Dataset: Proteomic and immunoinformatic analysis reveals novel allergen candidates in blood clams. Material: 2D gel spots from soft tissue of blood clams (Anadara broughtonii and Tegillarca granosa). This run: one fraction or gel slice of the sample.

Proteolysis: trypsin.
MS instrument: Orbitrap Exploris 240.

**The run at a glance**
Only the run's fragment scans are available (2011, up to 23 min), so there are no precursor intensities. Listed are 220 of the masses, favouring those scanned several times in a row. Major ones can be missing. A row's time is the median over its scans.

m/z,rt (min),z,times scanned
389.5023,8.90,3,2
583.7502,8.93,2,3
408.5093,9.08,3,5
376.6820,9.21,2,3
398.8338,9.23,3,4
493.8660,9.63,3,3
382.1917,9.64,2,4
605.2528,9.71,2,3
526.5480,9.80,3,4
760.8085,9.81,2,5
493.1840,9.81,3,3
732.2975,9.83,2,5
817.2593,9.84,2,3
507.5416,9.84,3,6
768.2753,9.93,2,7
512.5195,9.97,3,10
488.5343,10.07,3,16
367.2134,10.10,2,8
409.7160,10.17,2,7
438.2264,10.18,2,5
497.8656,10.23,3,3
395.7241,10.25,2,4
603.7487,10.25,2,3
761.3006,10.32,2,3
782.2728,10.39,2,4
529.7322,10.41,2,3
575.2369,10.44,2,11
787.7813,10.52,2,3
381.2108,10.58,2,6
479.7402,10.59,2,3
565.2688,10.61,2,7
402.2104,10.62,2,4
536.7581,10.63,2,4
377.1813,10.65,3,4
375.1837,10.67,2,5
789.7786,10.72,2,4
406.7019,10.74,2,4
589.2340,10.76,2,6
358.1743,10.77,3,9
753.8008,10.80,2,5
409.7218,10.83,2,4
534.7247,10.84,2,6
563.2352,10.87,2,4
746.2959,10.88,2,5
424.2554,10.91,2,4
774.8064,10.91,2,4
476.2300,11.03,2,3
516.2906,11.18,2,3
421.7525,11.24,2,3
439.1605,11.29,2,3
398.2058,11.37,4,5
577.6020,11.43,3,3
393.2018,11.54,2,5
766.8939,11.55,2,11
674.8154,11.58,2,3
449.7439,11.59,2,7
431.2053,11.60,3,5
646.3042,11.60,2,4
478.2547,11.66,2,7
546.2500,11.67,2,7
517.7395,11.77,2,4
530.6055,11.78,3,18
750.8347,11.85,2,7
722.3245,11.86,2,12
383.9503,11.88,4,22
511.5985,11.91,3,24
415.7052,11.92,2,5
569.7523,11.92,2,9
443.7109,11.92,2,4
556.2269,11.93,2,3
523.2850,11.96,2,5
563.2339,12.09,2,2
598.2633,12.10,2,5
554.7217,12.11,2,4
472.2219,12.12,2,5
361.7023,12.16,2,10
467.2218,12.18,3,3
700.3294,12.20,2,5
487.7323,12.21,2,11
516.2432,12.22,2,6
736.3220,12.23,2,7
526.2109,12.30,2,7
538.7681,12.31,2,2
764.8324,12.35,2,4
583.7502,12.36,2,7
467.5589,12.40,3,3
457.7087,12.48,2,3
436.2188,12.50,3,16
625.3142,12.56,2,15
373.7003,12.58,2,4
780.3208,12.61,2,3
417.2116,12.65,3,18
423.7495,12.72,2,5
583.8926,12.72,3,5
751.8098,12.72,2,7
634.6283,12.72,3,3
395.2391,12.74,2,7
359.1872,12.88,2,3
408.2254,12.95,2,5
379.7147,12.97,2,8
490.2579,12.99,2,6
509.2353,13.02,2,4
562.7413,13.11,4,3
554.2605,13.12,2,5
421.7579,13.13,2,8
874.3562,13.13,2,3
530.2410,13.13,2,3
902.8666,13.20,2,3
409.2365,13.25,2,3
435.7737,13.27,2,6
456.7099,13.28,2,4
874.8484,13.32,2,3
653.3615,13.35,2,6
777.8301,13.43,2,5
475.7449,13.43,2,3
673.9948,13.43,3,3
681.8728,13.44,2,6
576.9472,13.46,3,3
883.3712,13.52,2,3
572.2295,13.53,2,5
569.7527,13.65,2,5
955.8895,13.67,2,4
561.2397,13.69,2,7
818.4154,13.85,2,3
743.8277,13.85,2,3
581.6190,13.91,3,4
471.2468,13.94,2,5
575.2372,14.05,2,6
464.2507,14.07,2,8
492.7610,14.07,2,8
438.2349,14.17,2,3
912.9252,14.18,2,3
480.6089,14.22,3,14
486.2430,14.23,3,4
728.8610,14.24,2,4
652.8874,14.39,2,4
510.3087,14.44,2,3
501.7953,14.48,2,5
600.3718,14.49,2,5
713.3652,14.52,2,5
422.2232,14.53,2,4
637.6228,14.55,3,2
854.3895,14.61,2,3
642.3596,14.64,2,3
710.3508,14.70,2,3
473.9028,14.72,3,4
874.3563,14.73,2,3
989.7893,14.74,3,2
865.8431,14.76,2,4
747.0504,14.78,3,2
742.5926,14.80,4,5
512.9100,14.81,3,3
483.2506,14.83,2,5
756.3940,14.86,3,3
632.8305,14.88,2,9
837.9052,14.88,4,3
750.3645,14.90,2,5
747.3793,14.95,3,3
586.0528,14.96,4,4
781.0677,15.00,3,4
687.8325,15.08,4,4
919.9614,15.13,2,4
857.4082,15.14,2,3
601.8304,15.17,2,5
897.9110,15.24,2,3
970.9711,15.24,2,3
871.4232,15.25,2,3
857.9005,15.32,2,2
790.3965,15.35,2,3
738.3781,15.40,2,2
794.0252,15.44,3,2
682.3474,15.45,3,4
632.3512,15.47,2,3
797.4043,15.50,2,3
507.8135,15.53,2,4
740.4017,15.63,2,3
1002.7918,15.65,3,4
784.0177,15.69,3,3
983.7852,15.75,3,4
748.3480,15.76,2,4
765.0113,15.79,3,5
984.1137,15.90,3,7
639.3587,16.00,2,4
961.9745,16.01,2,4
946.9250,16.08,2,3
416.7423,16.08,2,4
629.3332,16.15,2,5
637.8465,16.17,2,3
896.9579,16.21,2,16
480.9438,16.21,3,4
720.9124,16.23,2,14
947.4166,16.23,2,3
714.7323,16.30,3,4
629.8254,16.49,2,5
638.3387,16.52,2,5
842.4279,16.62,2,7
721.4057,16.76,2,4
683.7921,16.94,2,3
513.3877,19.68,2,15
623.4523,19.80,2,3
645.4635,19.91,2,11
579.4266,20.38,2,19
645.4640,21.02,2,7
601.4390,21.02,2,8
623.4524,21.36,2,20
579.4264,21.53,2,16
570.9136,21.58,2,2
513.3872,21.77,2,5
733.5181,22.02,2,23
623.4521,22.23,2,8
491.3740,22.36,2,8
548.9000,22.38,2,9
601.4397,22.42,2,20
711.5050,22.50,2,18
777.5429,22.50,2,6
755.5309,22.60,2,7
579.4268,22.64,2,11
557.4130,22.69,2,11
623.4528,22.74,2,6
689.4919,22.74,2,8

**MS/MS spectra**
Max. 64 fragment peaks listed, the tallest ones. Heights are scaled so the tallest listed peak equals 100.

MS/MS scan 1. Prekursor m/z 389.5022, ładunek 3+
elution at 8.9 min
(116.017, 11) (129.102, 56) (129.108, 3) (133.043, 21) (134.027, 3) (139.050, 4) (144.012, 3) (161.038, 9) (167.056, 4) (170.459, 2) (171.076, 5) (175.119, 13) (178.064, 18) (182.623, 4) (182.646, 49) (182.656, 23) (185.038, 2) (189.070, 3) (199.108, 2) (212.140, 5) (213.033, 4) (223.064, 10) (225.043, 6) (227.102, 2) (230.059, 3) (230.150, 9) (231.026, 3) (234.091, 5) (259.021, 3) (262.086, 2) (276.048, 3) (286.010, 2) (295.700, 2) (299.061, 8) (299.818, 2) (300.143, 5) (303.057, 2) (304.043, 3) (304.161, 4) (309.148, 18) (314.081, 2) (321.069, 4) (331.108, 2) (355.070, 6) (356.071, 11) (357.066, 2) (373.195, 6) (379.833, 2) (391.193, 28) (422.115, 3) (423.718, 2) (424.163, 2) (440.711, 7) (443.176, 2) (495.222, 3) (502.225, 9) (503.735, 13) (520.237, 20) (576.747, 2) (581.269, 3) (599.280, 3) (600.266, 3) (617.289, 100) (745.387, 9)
Possible identities:
1. C(cam)C(cam)TKPESER (prob. 99%)
Ions assigned:
617.289: y5
391.193: y3
133.043: a1
520.237: y4
309.148: y5^2
175.119: y1
503.735: y8^2
230.150: internal TK
502.225: y4-H2O
745.387: y6
373.195: y6^2
300.143: y5-H2O^2
234.091: internal C(cam)T-CO
212.140: internal TK-H2O
321.069: b2
304.161: y2
495.222: y8-NH3^2
600.266: y5-NH3
599.280: y5-H2O
422.115: b3
423.718: y7^2
227.102: internal PE
303.057: b2-H2O
199.108: internal PE-CO
443.176: internal PESE
262.086: internal C(cam)T

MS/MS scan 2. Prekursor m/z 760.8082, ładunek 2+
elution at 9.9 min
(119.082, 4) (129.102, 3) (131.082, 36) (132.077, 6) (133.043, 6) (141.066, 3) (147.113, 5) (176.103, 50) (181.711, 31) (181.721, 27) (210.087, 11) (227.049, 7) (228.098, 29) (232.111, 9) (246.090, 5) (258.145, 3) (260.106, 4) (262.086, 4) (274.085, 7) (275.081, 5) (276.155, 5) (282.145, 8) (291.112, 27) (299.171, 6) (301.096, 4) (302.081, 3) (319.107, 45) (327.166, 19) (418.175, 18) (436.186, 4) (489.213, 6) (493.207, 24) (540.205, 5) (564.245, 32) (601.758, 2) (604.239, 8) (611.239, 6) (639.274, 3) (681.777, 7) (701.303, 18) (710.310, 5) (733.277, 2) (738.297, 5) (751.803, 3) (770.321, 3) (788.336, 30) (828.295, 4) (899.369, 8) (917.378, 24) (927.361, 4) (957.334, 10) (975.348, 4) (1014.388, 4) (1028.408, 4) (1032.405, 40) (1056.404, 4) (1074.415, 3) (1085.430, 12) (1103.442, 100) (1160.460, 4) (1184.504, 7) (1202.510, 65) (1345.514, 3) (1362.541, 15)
Possible identities:
1. (cam)-TC(cam)VADESHAGC(cam)EK (prob. 80%)
Ions assigned:
1103.442: y10
1202.510: y11
319.107: b2
1032.405: y9
131.082: a1
564.245: y5
788.336: y7
291.112: a2
493.207: y4
917.378: y8
701.303: y6
418.175: b3
1362.541: y12
1085.430: b10
232.111: internal C(cam)V-CO
604.239: b5
899.369: y8-H2O
681.777: y12^2
1184.504: y11-H2O
133.043: imm(C(cam))
489.213: b4
147.113: y1
276.155: y2
260.106: internal C(cam)V
301.096: b2-H2O
1028.408: b9
436.186: y3
1014.388: y9-H2O
258.145: y2-H2O
751.803: precursor-H2O^2
129.102: y1-H2O
770.321: y7-H2O
1345.514: y12-NH3
601.758: y11^2
733.277: b6

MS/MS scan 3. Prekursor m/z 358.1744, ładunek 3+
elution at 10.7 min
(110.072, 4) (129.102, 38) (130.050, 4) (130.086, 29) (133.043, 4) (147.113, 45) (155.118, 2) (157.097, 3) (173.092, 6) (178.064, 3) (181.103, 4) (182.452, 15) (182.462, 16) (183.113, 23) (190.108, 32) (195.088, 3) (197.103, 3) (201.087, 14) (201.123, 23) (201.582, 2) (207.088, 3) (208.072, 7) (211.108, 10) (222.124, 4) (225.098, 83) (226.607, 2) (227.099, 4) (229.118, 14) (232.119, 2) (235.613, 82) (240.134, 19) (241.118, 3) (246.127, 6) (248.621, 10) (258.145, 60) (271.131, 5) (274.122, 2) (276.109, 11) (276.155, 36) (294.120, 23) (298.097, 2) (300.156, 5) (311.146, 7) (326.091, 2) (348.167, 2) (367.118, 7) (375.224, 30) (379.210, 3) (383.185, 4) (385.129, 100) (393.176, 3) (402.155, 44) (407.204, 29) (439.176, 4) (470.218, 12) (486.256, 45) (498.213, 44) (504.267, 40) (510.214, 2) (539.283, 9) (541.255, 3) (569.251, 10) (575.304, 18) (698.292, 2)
Possible identities:
1. SHC(cam)IAEVEK (prob. 99%)
Ions assigned:
385.129: b3
225.098: b2
258.145: y2-H2O
486.256: y4-H2O
147.113: y1
498.213: b4
504.267: y4
129.102: y1-H2O
276.155: y2
375.224: y3
130.086: y1-NH3
201.123: internal EV-CO
575.304: y5
201.087: internal AE
229.118: internal EV
470.218: a4
211.108: internal EV-H2O
569.251: b5
367.118: b3-H2O
246.127: internal C(cam)I-CO
173.092: internal AE-CO
300.156: internal AEV
110.072: imm(H)
133.043: imm(C(cam))
207.088: b2-H2O
197.103: a2
541.255: a5
274.122: internal C(cam)I
298.097: internal HC(cam)
698.292: b6

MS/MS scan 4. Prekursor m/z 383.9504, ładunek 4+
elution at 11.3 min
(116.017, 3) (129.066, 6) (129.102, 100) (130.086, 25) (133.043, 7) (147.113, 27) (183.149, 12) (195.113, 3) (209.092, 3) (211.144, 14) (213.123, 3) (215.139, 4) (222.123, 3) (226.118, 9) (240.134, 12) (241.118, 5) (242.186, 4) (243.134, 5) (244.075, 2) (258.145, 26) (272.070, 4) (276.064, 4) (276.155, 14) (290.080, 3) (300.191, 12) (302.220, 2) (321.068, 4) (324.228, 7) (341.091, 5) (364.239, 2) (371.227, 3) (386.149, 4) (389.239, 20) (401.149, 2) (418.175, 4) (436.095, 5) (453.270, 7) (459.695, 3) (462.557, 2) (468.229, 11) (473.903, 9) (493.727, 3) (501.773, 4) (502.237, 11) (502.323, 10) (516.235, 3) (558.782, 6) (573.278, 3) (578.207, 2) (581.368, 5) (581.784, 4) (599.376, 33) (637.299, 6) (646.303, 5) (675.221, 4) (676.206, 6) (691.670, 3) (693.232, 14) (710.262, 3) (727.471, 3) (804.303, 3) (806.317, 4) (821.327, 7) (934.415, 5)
Possible identities:
1. LKEC(cam)C(cam)DKPLLEK (prob. 99%)
Ions assigned:
129.102: y1-H2O
599.376: y5
147.113: y1
258.145: y2-H2O
130.086: y1-NH3
389.239: y3
276.155: y2
211.144: internal PL
183.149: internal PL-CO
300.191: y5^2
502.323: y4
473.903: y11^3
453.270: internal PLLE
324.228: internal PLL
133.043: imm(C(cam))
637.299: y10-H2O^2
934.415: b7
436.095: internal C(cam)C(cam)D
646.303: y10^2
243.134: internal LE
581.368: y5-H2O
418.175: internal KEC(cam)
581.784: y9^2
321.068: internal C(cam)C(cam)
215.139: internal LE-CO
276.064: internal C(cam)D
242.186: b2
806.317: b6
272.070: internal EC(cam)-H2O
501.773: y8^2
516.235: b8^2
371.227: b3
290.080: internal EC(cam)
727.471: y6
364.239: y6^2
578.207: internal KEC(cam)C(cam)

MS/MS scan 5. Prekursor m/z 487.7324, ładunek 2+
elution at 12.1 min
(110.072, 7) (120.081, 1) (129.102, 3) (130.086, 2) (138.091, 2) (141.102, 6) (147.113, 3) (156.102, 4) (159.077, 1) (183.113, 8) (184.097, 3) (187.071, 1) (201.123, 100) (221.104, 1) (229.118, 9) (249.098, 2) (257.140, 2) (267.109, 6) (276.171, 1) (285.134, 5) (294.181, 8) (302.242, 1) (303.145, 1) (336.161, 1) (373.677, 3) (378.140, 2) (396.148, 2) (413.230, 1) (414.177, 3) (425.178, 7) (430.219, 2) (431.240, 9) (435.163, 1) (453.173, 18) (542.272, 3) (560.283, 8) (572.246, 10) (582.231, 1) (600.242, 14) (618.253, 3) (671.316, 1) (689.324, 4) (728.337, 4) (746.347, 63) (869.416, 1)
Possible identities:
1. DLGEEHFK (prob. 99%)
Ions assigned:
201.123: a2
746.347: y6
453.173: internal GEEH
431.240: y3
229.118: b2
560.283: y4
294.181: y2
110.072: imm(H)
267.109: internal EH
285.134: internal HF
689.324: y5
728.337: y6-H2O
542.272: y4-H2O
147.113: y1
129.102: y1-H2O
373.677: y6^2
414.177: internal EHF
249.098: internal EH-H2O
130.086: y1-NH3
430.219: y7^2
257.140: internal HF-CO
187.071: internal GE
276.171: y2-H2O
336.161: y5-H2O^2
671.316: y5-H2O
120.081: imm(F)
413.230: y3-H2O
159.077: internal GE-CO

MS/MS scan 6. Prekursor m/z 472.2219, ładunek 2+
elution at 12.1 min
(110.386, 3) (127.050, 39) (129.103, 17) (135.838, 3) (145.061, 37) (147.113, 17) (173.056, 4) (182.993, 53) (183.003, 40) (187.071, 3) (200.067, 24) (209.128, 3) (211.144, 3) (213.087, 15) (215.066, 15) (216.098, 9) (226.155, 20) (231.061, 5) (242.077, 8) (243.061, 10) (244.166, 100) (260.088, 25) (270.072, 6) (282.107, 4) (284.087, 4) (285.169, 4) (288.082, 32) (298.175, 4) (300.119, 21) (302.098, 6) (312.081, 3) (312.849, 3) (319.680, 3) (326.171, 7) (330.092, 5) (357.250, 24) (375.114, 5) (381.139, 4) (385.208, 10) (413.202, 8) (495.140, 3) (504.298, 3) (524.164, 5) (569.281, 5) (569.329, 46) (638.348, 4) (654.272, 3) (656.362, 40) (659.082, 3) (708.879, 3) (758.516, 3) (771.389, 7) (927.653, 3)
Possible identities:
1. (cam)-DDSPDLPK (prob. 45%)
2. D(cam)DSPDLPK (prob. 40%)
Localization is not certain.
Ions assigned (best match):
244.166: y2
569.329: y5
656.362: y6
145.061: a1
288.082: b2
260.088: a2
357.250: y3
300.119: internal DSP
226.155: y2-H2O
129.103: y1-H2O
147.113: y1
213.087: internal PD
413.202: internal SPDL
771.389: y7
326.171: internal PDL
270.072: b2-H2O
375.114: b3
638.348: y6-H2O
282.107: internal DSP-H2O
285.169: y5^2
173.056: b1
319.680: y6-H2O^2
211.144: internal LP

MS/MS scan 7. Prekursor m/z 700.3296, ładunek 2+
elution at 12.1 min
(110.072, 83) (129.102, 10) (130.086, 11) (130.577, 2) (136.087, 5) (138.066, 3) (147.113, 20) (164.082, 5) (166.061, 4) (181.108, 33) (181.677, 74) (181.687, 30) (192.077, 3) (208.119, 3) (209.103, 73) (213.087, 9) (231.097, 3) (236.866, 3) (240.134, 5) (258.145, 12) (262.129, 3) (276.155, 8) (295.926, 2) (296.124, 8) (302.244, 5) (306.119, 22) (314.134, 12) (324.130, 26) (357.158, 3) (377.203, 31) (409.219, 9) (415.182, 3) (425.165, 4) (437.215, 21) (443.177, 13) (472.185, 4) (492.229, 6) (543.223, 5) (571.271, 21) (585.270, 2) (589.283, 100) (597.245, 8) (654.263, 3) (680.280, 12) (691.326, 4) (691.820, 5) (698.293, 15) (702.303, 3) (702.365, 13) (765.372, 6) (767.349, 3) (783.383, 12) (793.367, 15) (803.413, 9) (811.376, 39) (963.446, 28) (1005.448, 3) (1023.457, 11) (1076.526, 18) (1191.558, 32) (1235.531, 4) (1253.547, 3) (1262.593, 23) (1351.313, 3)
Possible identities:
1. HADIC(cam)TLPDTEK (prob. 99%)
Ions assigned:
589.283: y5
110.072: imm(H)
209.103: b2
811.376: b7
181.108: a2
1191.558: y10
377.203: y3
963.446: y8
324.130: b3
1262.593: y11
306.119: b3-H2O
437.215: b4
571.271: y5-H2O
147.113: y1
1076.526: y9
698.293: b6
793.367: b7-H2O
443.177: internal PDTE
702.365: y6
314.134: internal PDT
680.280: b6-H2O
783.383: a7
258.145: y2-H2O
1023.457: b9
130.086: y1-NH3
129.102: y1-H2O
803.413: y7
213.087: internal PD
409.219: a4
597.245: b5
276.155: y2
296.124: internal PDT-H2O
492.229: y4
691.820: precursor-NH3^2
691.326: precursor-H2O^2
1235.531: b11-H2O
1005.448: b9-H2O
231.097: internal TE
1253.547: b11

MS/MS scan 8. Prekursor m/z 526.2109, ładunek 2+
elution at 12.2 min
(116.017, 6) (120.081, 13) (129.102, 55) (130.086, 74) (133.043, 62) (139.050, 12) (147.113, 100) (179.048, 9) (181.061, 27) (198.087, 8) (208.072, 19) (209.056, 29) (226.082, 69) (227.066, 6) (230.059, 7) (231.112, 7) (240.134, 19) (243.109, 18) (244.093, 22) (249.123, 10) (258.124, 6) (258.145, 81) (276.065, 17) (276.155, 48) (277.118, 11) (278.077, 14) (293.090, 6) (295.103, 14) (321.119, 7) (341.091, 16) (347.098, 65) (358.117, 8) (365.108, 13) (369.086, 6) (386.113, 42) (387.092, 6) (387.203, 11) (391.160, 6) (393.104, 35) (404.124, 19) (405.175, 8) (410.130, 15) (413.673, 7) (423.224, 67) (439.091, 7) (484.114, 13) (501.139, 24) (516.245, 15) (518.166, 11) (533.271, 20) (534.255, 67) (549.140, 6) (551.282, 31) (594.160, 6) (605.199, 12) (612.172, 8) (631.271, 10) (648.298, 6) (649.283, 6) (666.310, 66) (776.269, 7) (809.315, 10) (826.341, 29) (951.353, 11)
Possible identities:
1. (pyro)-QNC(cam)DQFEK (prob. 99%)
Ions assigned:
147.113: y1
258.145: y2-H2O
130.086: y1-NH3
226.082: b2
423.224: y3
534.255: y4-NH3
666.310: y5
133.043: imm(C(cam))
129.102: y1-H2O
276.155: y2
386.113: b3
551.282: y4
826.341: y6
209.056: b2-NH3
501.139: b4
244.093: internal DQ
533.271: y4-H2O
208.072: b2-H2O
404.124: internal C(cam)DQ
276.065: internal C(cam)D
484.114: b4-NH3
120.081: imm(F)
518.166: internal NC(cam)DQ
277.118: internal FE
249.123: internal FE-CO
809.315: y6-NH3
358.117: a3
612.172: b5-NH3
405.175: internal QFE
198.087: a2
413.673: y6^2
776.269: b6
648.298: y5-H2O
391.160: internal DQF
369.086: b3-NH3
649.283: y5-NH3

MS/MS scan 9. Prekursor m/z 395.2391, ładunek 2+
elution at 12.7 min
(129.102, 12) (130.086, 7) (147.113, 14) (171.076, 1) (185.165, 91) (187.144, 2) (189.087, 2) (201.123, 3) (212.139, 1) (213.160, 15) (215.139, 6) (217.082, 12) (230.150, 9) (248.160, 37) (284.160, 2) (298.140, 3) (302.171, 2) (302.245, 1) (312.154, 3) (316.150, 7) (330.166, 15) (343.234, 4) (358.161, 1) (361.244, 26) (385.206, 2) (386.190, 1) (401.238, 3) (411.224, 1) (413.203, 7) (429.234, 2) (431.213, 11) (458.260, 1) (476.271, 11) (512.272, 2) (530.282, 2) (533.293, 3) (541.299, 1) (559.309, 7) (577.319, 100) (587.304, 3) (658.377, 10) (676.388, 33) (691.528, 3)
Possible identities:
1. LVTDLTK (prob. 50%)
2. IVTDLTK (prob. 50%)
I/L variants: identical fragment masses.
Ions assigned (best match):
577.319: y5
185.165: a2
248.160: y2
676.388: y6
361.244: y3
213.160: b2
330.166: internal TDL
147.113: y1
217.082: internal TD
129.102: y1-H2O
431.213: internal TDLT
476.271: y4
658.377: y6-H2O
230.150: y2-H2O
559.309: y5-H2O
130.086: y1-NH3
316.150: internal VTD
215.139: internal LT
343.234: y3-H2O
201.123: internal VT
312.154: internal TDL-H2O
298.140: internal VTD-H2O
401.238: a4
187.144: internal LT-CO
429.234: b4
189.087: internal TD-CO
458.260: y4-H2O
411.224: b4-H2O

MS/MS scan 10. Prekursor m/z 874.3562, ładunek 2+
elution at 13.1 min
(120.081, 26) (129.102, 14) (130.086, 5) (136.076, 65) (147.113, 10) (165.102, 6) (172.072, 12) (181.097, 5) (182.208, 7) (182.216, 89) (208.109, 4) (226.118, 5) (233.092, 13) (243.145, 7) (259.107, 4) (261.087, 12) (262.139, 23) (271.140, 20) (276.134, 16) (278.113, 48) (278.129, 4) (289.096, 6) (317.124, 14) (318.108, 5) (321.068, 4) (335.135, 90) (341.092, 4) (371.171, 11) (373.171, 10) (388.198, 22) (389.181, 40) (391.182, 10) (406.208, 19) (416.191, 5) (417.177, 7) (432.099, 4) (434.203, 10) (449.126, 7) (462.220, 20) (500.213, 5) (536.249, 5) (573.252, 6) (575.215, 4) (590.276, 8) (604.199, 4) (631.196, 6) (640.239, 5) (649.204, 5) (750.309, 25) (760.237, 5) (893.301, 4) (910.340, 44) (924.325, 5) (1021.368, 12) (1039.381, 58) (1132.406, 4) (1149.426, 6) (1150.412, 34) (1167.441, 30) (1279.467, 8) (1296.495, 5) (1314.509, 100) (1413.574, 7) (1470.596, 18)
Possible identities:
1. YNGVFQEC(cam)C(cam)QAEDK (prob. 99%)
Ions assigned:
1314.509: y10
335.135: b3
136.076: imm(Y)
1039.381: y8
278.113: b2
910.340: y7
1150.412: y9-NH3
1167.441: y9
120.081: imm(F)
750.309: y6
262.139: y2
462.220: y4
271.140: internal NGV
406.208: a4
1470.596: y12
276.134: internal FQ
317.124: b3-H2O
129.102: y1-H2O
1021.368: y8-H2O
172.072: internal NG
261.087: b2-NH3
147.113: y1
391.182: y3
434.203: b4
373.171: y3-H2O
590.276: y5
449.126: internal C(cam)C(cam)Q
1413.574: y11
417.177: b4-NH3
573.252: y5-NH3
1149.426: y9-H2O
289.096: internal C(cam)Q
318.108: b3-NH3
130.086: y1-NH3
1296.495: y10-H2O
416.191: b4-H2O
321.068: internal C(cam)C(cam)
575.215: y9-H2O^2

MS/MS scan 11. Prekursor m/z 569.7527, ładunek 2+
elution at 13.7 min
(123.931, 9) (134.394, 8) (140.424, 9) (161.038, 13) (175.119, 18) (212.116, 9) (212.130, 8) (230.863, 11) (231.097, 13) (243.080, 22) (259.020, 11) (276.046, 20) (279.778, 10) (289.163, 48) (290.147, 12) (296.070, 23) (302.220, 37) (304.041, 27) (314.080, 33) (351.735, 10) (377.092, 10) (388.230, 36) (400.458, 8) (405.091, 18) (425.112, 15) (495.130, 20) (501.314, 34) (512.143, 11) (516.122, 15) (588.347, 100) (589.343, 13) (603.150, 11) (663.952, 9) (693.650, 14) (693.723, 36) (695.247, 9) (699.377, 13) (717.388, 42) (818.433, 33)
Possible identities:
1. C(cam)C(cam)TESLVNR (prob. 99%)
Ions assigned:
588.347: y5
289.163: y2
717.388: y6
388.230: y3
501.314: y4
818.433: y7
175.119: y1
231.097: internal TE
699.377: y6-H2O

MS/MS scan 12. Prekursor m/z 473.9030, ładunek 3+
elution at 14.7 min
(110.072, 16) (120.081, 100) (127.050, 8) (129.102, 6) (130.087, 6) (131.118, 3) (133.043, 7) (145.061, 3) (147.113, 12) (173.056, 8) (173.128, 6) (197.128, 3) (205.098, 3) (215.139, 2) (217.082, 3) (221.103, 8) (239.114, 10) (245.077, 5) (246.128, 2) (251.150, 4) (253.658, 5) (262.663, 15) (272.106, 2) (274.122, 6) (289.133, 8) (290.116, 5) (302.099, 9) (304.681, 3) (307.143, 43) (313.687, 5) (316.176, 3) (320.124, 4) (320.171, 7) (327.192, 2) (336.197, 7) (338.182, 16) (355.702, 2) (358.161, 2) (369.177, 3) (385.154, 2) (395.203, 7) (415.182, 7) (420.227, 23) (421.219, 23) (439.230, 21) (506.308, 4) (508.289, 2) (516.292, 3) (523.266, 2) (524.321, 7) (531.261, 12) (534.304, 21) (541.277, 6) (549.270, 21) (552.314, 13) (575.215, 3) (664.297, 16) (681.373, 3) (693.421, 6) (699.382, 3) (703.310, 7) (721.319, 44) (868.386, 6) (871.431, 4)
Possible identities:
1. SLHTLFGDELC(cam)K (prob. 99%)
Ions assigned:
120.081: imm(F)
721.319: y6
307.143: y2
421.219: b4-H2O
420.227: y3
549.270: y4
439.230: b4
534.304: b5-H2O
664.297: y5
338.182: b3
110.072: imm(H)
552.314: b5
531.261: y4-H2O
147.113: y1
239.114: internal HT
302.099: internal GDE
173.056: internal GD
289.133: y2-H2O
221.103: internal HT-H2O
703.310: y6-H2O
320.171: b3-H2O
133.043: imm(C(cam))
524.321: a5
415.182: internal GDEL
129.102: y1-H2O
173.128: a2
274.122: internal LC(cam)
130.087: y1-NH3
868.386: y7
245.077: internal DE
290.116: y2-NH3
320.124: internal FGD
871.431: b8
251.150: internal LH
699.382: b6
205.098: internal FG
217.082: internal DE-CO
681.373: b6-H2O
197.128: internal TL-H2O
145.061: internal GD-CO
215.139: internal TL
246.128: internal LC(cam)-CO
358.161: internal DEL

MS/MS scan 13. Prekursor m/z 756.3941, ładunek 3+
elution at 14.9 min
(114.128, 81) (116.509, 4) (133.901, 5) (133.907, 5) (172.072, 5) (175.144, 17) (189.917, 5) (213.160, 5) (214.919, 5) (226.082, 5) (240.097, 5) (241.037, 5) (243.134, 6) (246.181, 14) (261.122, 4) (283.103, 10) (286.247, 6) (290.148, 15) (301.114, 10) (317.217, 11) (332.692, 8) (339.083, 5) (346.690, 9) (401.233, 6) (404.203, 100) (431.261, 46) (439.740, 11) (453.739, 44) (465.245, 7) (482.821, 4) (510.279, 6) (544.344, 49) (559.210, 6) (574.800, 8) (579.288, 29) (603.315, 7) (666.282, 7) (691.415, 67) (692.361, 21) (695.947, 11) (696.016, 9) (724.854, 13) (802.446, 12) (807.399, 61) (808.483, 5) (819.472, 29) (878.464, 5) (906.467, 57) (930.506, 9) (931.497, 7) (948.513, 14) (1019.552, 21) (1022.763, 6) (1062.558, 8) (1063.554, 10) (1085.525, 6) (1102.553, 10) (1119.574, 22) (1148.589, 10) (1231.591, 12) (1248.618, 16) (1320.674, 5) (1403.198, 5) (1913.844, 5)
Possible identities:
1. (me2)-LGEHNIDVLEGNEQFINAAK(me2) (prob. 90%)
Ions assigned:
404.203: b7^2
114.128: a1
691.415: y6
807.399: b7
906.467: b8
544.344: y5
431.261: y4
453.739: b8^2
819.472: y7
579.288: b5
1119.574: y10
1019.552: b9
175.144: y1
1248.618: y11
290.148: b5^2
246.181: y2
948.513: y8
724.854: b13^2
802.446: y7-NH3
1231.591: y11-NH3
317.217: y3
301.114: internal EGN
283.103: internal EGN-H2O
1148.589: b10
1102.553: y10-NH3
1063.554: y9 isotope
930.506: y8-H2O
346.690: b6^2
1062.558: y9
574.800: b10^2
603.315: b11^2
465.245: b4
510.279: b9^2
243.134: internal LE
172.072: internal GN
213.160: internal VL

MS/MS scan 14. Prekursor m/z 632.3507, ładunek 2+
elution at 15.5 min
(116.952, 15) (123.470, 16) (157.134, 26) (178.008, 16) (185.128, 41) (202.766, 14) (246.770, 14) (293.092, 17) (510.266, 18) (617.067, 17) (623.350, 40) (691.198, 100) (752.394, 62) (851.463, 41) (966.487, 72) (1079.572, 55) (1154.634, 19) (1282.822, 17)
Possible identities:
1. LALDVEIATYR (prob. 99%)
Ions assigned:
966.487: y8
752.394: y6
1079.572: y9
851.463: y7
185.128: b2
623.350: y5
157.134: a2
510.266: y4

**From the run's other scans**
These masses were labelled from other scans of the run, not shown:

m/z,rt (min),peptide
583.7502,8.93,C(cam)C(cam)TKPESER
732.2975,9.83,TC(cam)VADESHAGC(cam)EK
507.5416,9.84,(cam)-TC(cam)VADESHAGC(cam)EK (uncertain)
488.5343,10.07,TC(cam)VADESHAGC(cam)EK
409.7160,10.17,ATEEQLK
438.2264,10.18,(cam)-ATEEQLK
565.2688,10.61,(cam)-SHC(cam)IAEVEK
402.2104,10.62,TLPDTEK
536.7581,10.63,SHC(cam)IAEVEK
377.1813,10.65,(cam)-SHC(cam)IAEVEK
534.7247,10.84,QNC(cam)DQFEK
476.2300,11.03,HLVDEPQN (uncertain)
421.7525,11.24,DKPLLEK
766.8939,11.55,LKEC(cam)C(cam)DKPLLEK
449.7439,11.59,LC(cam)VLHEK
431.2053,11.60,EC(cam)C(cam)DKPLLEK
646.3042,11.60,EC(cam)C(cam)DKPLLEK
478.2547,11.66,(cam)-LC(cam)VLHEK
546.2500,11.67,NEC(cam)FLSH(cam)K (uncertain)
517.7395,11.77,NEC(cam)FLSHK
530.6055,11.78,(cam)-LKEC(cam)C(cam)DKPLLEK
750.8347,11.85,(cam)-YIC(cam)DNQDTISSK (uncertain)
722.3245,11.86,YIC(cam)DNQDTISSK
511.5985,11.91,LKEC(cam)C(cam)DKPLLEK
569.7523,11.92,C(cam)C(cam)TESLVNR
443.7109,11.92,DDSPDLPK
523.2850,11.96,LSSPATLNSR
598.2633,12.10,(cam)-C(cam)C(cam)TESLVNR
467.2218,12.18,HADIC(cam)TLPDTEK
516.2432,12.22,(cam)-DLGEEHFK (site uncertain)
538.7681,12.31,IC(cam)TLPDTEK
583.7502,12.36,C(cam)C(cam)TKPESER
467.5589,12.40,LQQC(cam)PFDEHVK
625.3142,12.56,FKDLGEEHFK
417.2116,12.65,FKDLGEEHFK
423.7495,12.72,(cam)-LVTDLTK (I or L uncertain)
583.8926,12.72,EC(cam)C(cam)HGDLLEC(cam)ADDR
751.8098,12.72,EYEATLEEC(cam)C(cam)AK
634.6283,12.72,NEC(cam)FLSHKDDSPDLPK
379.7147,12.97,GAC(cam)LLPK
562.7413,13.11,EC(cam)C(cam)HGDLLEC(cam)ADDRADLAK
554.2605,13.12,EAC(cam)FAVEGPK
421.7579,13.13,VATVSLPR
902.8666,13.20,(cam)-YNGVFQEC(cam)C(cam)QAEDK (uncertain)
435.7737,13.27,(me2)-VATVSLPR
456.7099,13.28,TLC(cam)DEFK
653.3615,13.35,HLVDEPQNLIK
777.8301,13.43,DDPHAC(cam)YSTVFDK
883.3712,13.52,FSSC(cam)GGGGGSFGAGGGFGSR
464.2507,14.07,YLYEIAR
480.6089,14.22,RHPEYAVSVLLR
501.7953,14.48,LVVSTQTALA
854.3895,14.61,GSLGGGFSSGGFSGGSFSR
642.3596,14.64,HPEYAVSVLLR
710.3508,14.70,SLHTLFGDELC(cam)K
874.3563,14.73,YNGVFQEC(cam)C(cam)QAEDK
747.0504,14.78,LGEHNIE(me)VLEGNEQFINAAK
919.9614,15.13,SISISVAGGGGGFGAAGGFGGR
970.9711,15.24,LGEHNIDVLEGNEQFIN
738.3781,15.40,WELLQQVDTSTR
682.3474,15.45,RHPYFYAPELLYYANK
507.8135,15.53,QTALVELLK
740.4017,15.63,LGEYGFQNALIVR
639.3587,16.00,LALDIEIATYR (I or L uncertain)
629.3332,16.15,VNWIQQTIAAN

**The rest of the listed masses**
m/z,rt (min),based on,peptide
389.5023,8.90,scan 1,C(cam)C(cam)TKPESER
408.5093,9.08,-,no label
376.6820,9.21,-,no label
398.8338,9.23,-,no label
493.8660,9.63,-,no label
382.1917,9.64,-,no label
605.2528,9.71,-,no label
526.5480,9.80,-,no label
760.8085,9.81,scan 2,(cam)-TC(cam)VADESHAGC(cam)EK (uncertain)
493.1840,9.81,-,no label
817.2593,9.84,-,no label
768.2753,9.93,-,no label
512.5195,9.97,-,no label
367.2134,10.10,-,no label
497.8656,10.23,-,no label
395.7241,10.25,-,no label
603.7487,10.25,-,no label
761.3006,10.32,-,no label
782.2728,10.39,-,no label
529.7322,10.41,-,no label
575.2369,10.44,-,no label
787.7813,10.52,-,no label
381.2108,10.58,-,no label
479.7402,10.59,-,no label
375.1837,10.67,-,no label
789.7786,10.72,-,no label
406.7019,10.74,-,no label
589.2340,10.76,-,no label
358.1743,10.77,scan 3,SHC(cam)IAEVEK
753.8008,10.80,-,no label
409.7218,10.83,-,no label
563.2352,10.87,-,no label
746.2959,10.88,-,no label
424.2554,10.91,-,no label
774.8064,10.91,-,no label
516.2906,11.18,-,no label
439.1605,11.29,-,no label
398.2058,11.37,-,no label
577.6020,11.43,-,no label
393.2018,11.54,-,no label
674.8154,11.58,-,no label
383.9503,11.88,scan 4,LKEC(cam)C(cam)DKPLLEK
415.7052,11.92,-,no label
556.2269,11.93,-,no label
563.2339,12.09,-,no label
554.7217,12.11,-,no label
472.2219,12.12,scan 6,(cam)-DDSPDLPK (site uncertain)
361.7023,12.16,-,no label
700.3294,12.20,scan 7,HADIC(cam)TLPDTEK
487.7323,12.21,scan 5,DLGEEHFK
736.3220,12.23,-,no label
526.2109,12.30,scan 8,(pyro)-QNC(cam)DQFEK
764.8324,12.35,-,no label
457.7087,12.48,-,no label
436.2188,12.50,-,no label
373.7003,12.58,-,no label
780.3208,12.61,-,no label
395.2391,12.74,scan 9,LVTDLTK (I or L uncertain)
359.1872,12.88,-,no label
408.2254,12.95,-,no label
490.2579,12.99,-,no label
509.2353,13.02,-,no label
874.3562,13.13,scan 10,YNGVFQEC(cam)C(cam)QAEDK
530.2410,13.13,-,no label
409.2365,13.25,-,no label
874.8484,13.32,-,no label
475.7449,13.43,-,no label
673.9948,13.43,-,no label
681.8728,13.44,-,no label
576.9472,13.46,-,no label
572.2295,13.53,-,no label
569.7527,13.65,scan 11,C(cam)C(cam)TESLVNR
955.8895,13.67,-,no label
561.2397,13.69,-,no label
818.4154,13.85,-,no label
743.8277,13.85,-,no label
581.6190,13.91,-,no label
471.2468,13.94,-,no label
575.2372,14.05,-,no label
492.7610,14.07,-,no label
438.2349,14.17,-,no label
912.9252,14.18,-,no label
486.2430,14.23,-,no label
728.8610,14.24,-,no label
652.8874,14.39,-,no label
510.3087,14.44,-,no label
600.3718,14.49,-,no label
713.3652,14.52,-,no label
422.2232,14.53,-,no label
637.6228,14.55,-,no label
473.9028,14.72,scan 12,SLHTLFGDELC(cam)K
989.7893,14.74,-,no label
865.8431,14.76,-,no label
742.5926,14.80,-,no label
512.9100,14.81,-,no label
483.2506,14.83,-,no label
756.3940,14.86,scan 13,(me2)-LGEHNIDVLEGNEQFINAAK(me2)
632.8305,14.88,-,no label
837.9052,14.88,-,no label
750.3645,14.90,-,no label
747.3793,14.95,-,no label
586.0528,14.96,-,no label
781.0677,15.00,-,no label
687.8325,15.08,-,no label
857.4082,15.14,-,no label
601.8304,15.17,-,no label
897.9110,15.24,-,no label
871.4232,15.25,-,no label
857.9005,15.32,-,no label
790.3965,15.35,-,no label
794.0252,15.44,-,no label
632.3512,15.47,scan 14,LALDVEIATYR
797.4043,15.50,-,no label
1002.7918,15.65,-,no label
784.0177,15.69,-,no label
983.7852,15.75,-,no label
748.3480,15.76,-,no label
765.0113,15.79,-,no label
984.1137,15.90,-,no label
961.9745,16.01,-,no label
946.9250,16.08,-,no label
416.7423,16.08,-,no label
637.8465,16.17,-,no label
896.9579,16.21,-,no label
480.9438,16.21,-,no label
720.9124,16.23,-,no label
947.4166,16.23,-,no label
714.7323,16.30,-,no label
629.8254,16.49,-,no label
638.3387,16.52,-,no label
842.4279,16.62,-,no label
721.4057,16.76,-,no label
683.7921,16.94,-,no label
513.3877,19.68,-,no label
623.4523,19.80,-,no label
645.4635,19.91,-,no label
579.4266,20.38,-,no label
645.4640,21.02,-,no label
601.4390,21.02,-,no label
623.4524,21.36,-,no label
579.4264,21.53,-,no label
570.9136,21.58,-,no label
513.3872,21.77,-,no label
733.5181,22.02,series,"probably a PEG-type polymer or detergent, one of a series with steps of C2H4O"
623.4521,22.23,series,"probably a PEG-type polymer or detergent, one of a series with steps of C2H4O"
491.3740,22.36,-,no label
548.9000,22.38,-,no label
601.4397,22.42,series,"probably a PEG-type polymer or detergent, one of a series with steps of C2H4O"
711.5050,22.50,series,"probably a PEG-type polymer or detergent, one of a series with steps of C2H4O"
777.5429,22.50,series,"probably a PEG-type polymer or detergent, one of a series with steps of C2H4O"
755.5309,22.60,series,"probably a PEG-type polymer or detergent, one of a series with steps of C2H4O"
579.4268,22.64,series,"probably a PEG-type polymer or detergent, one of a series with steps of C2H4O"
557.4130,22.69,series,"probably a PEG-type polymer or detergent, one of a series with steps of C2H4O"
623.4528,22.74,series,"probably a PEG-type polymer or detergent, one of a series with steps of C2H4O"
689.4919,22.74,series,"probably a PEG-type polymer or detergent, one of a series with steps of C2H4O"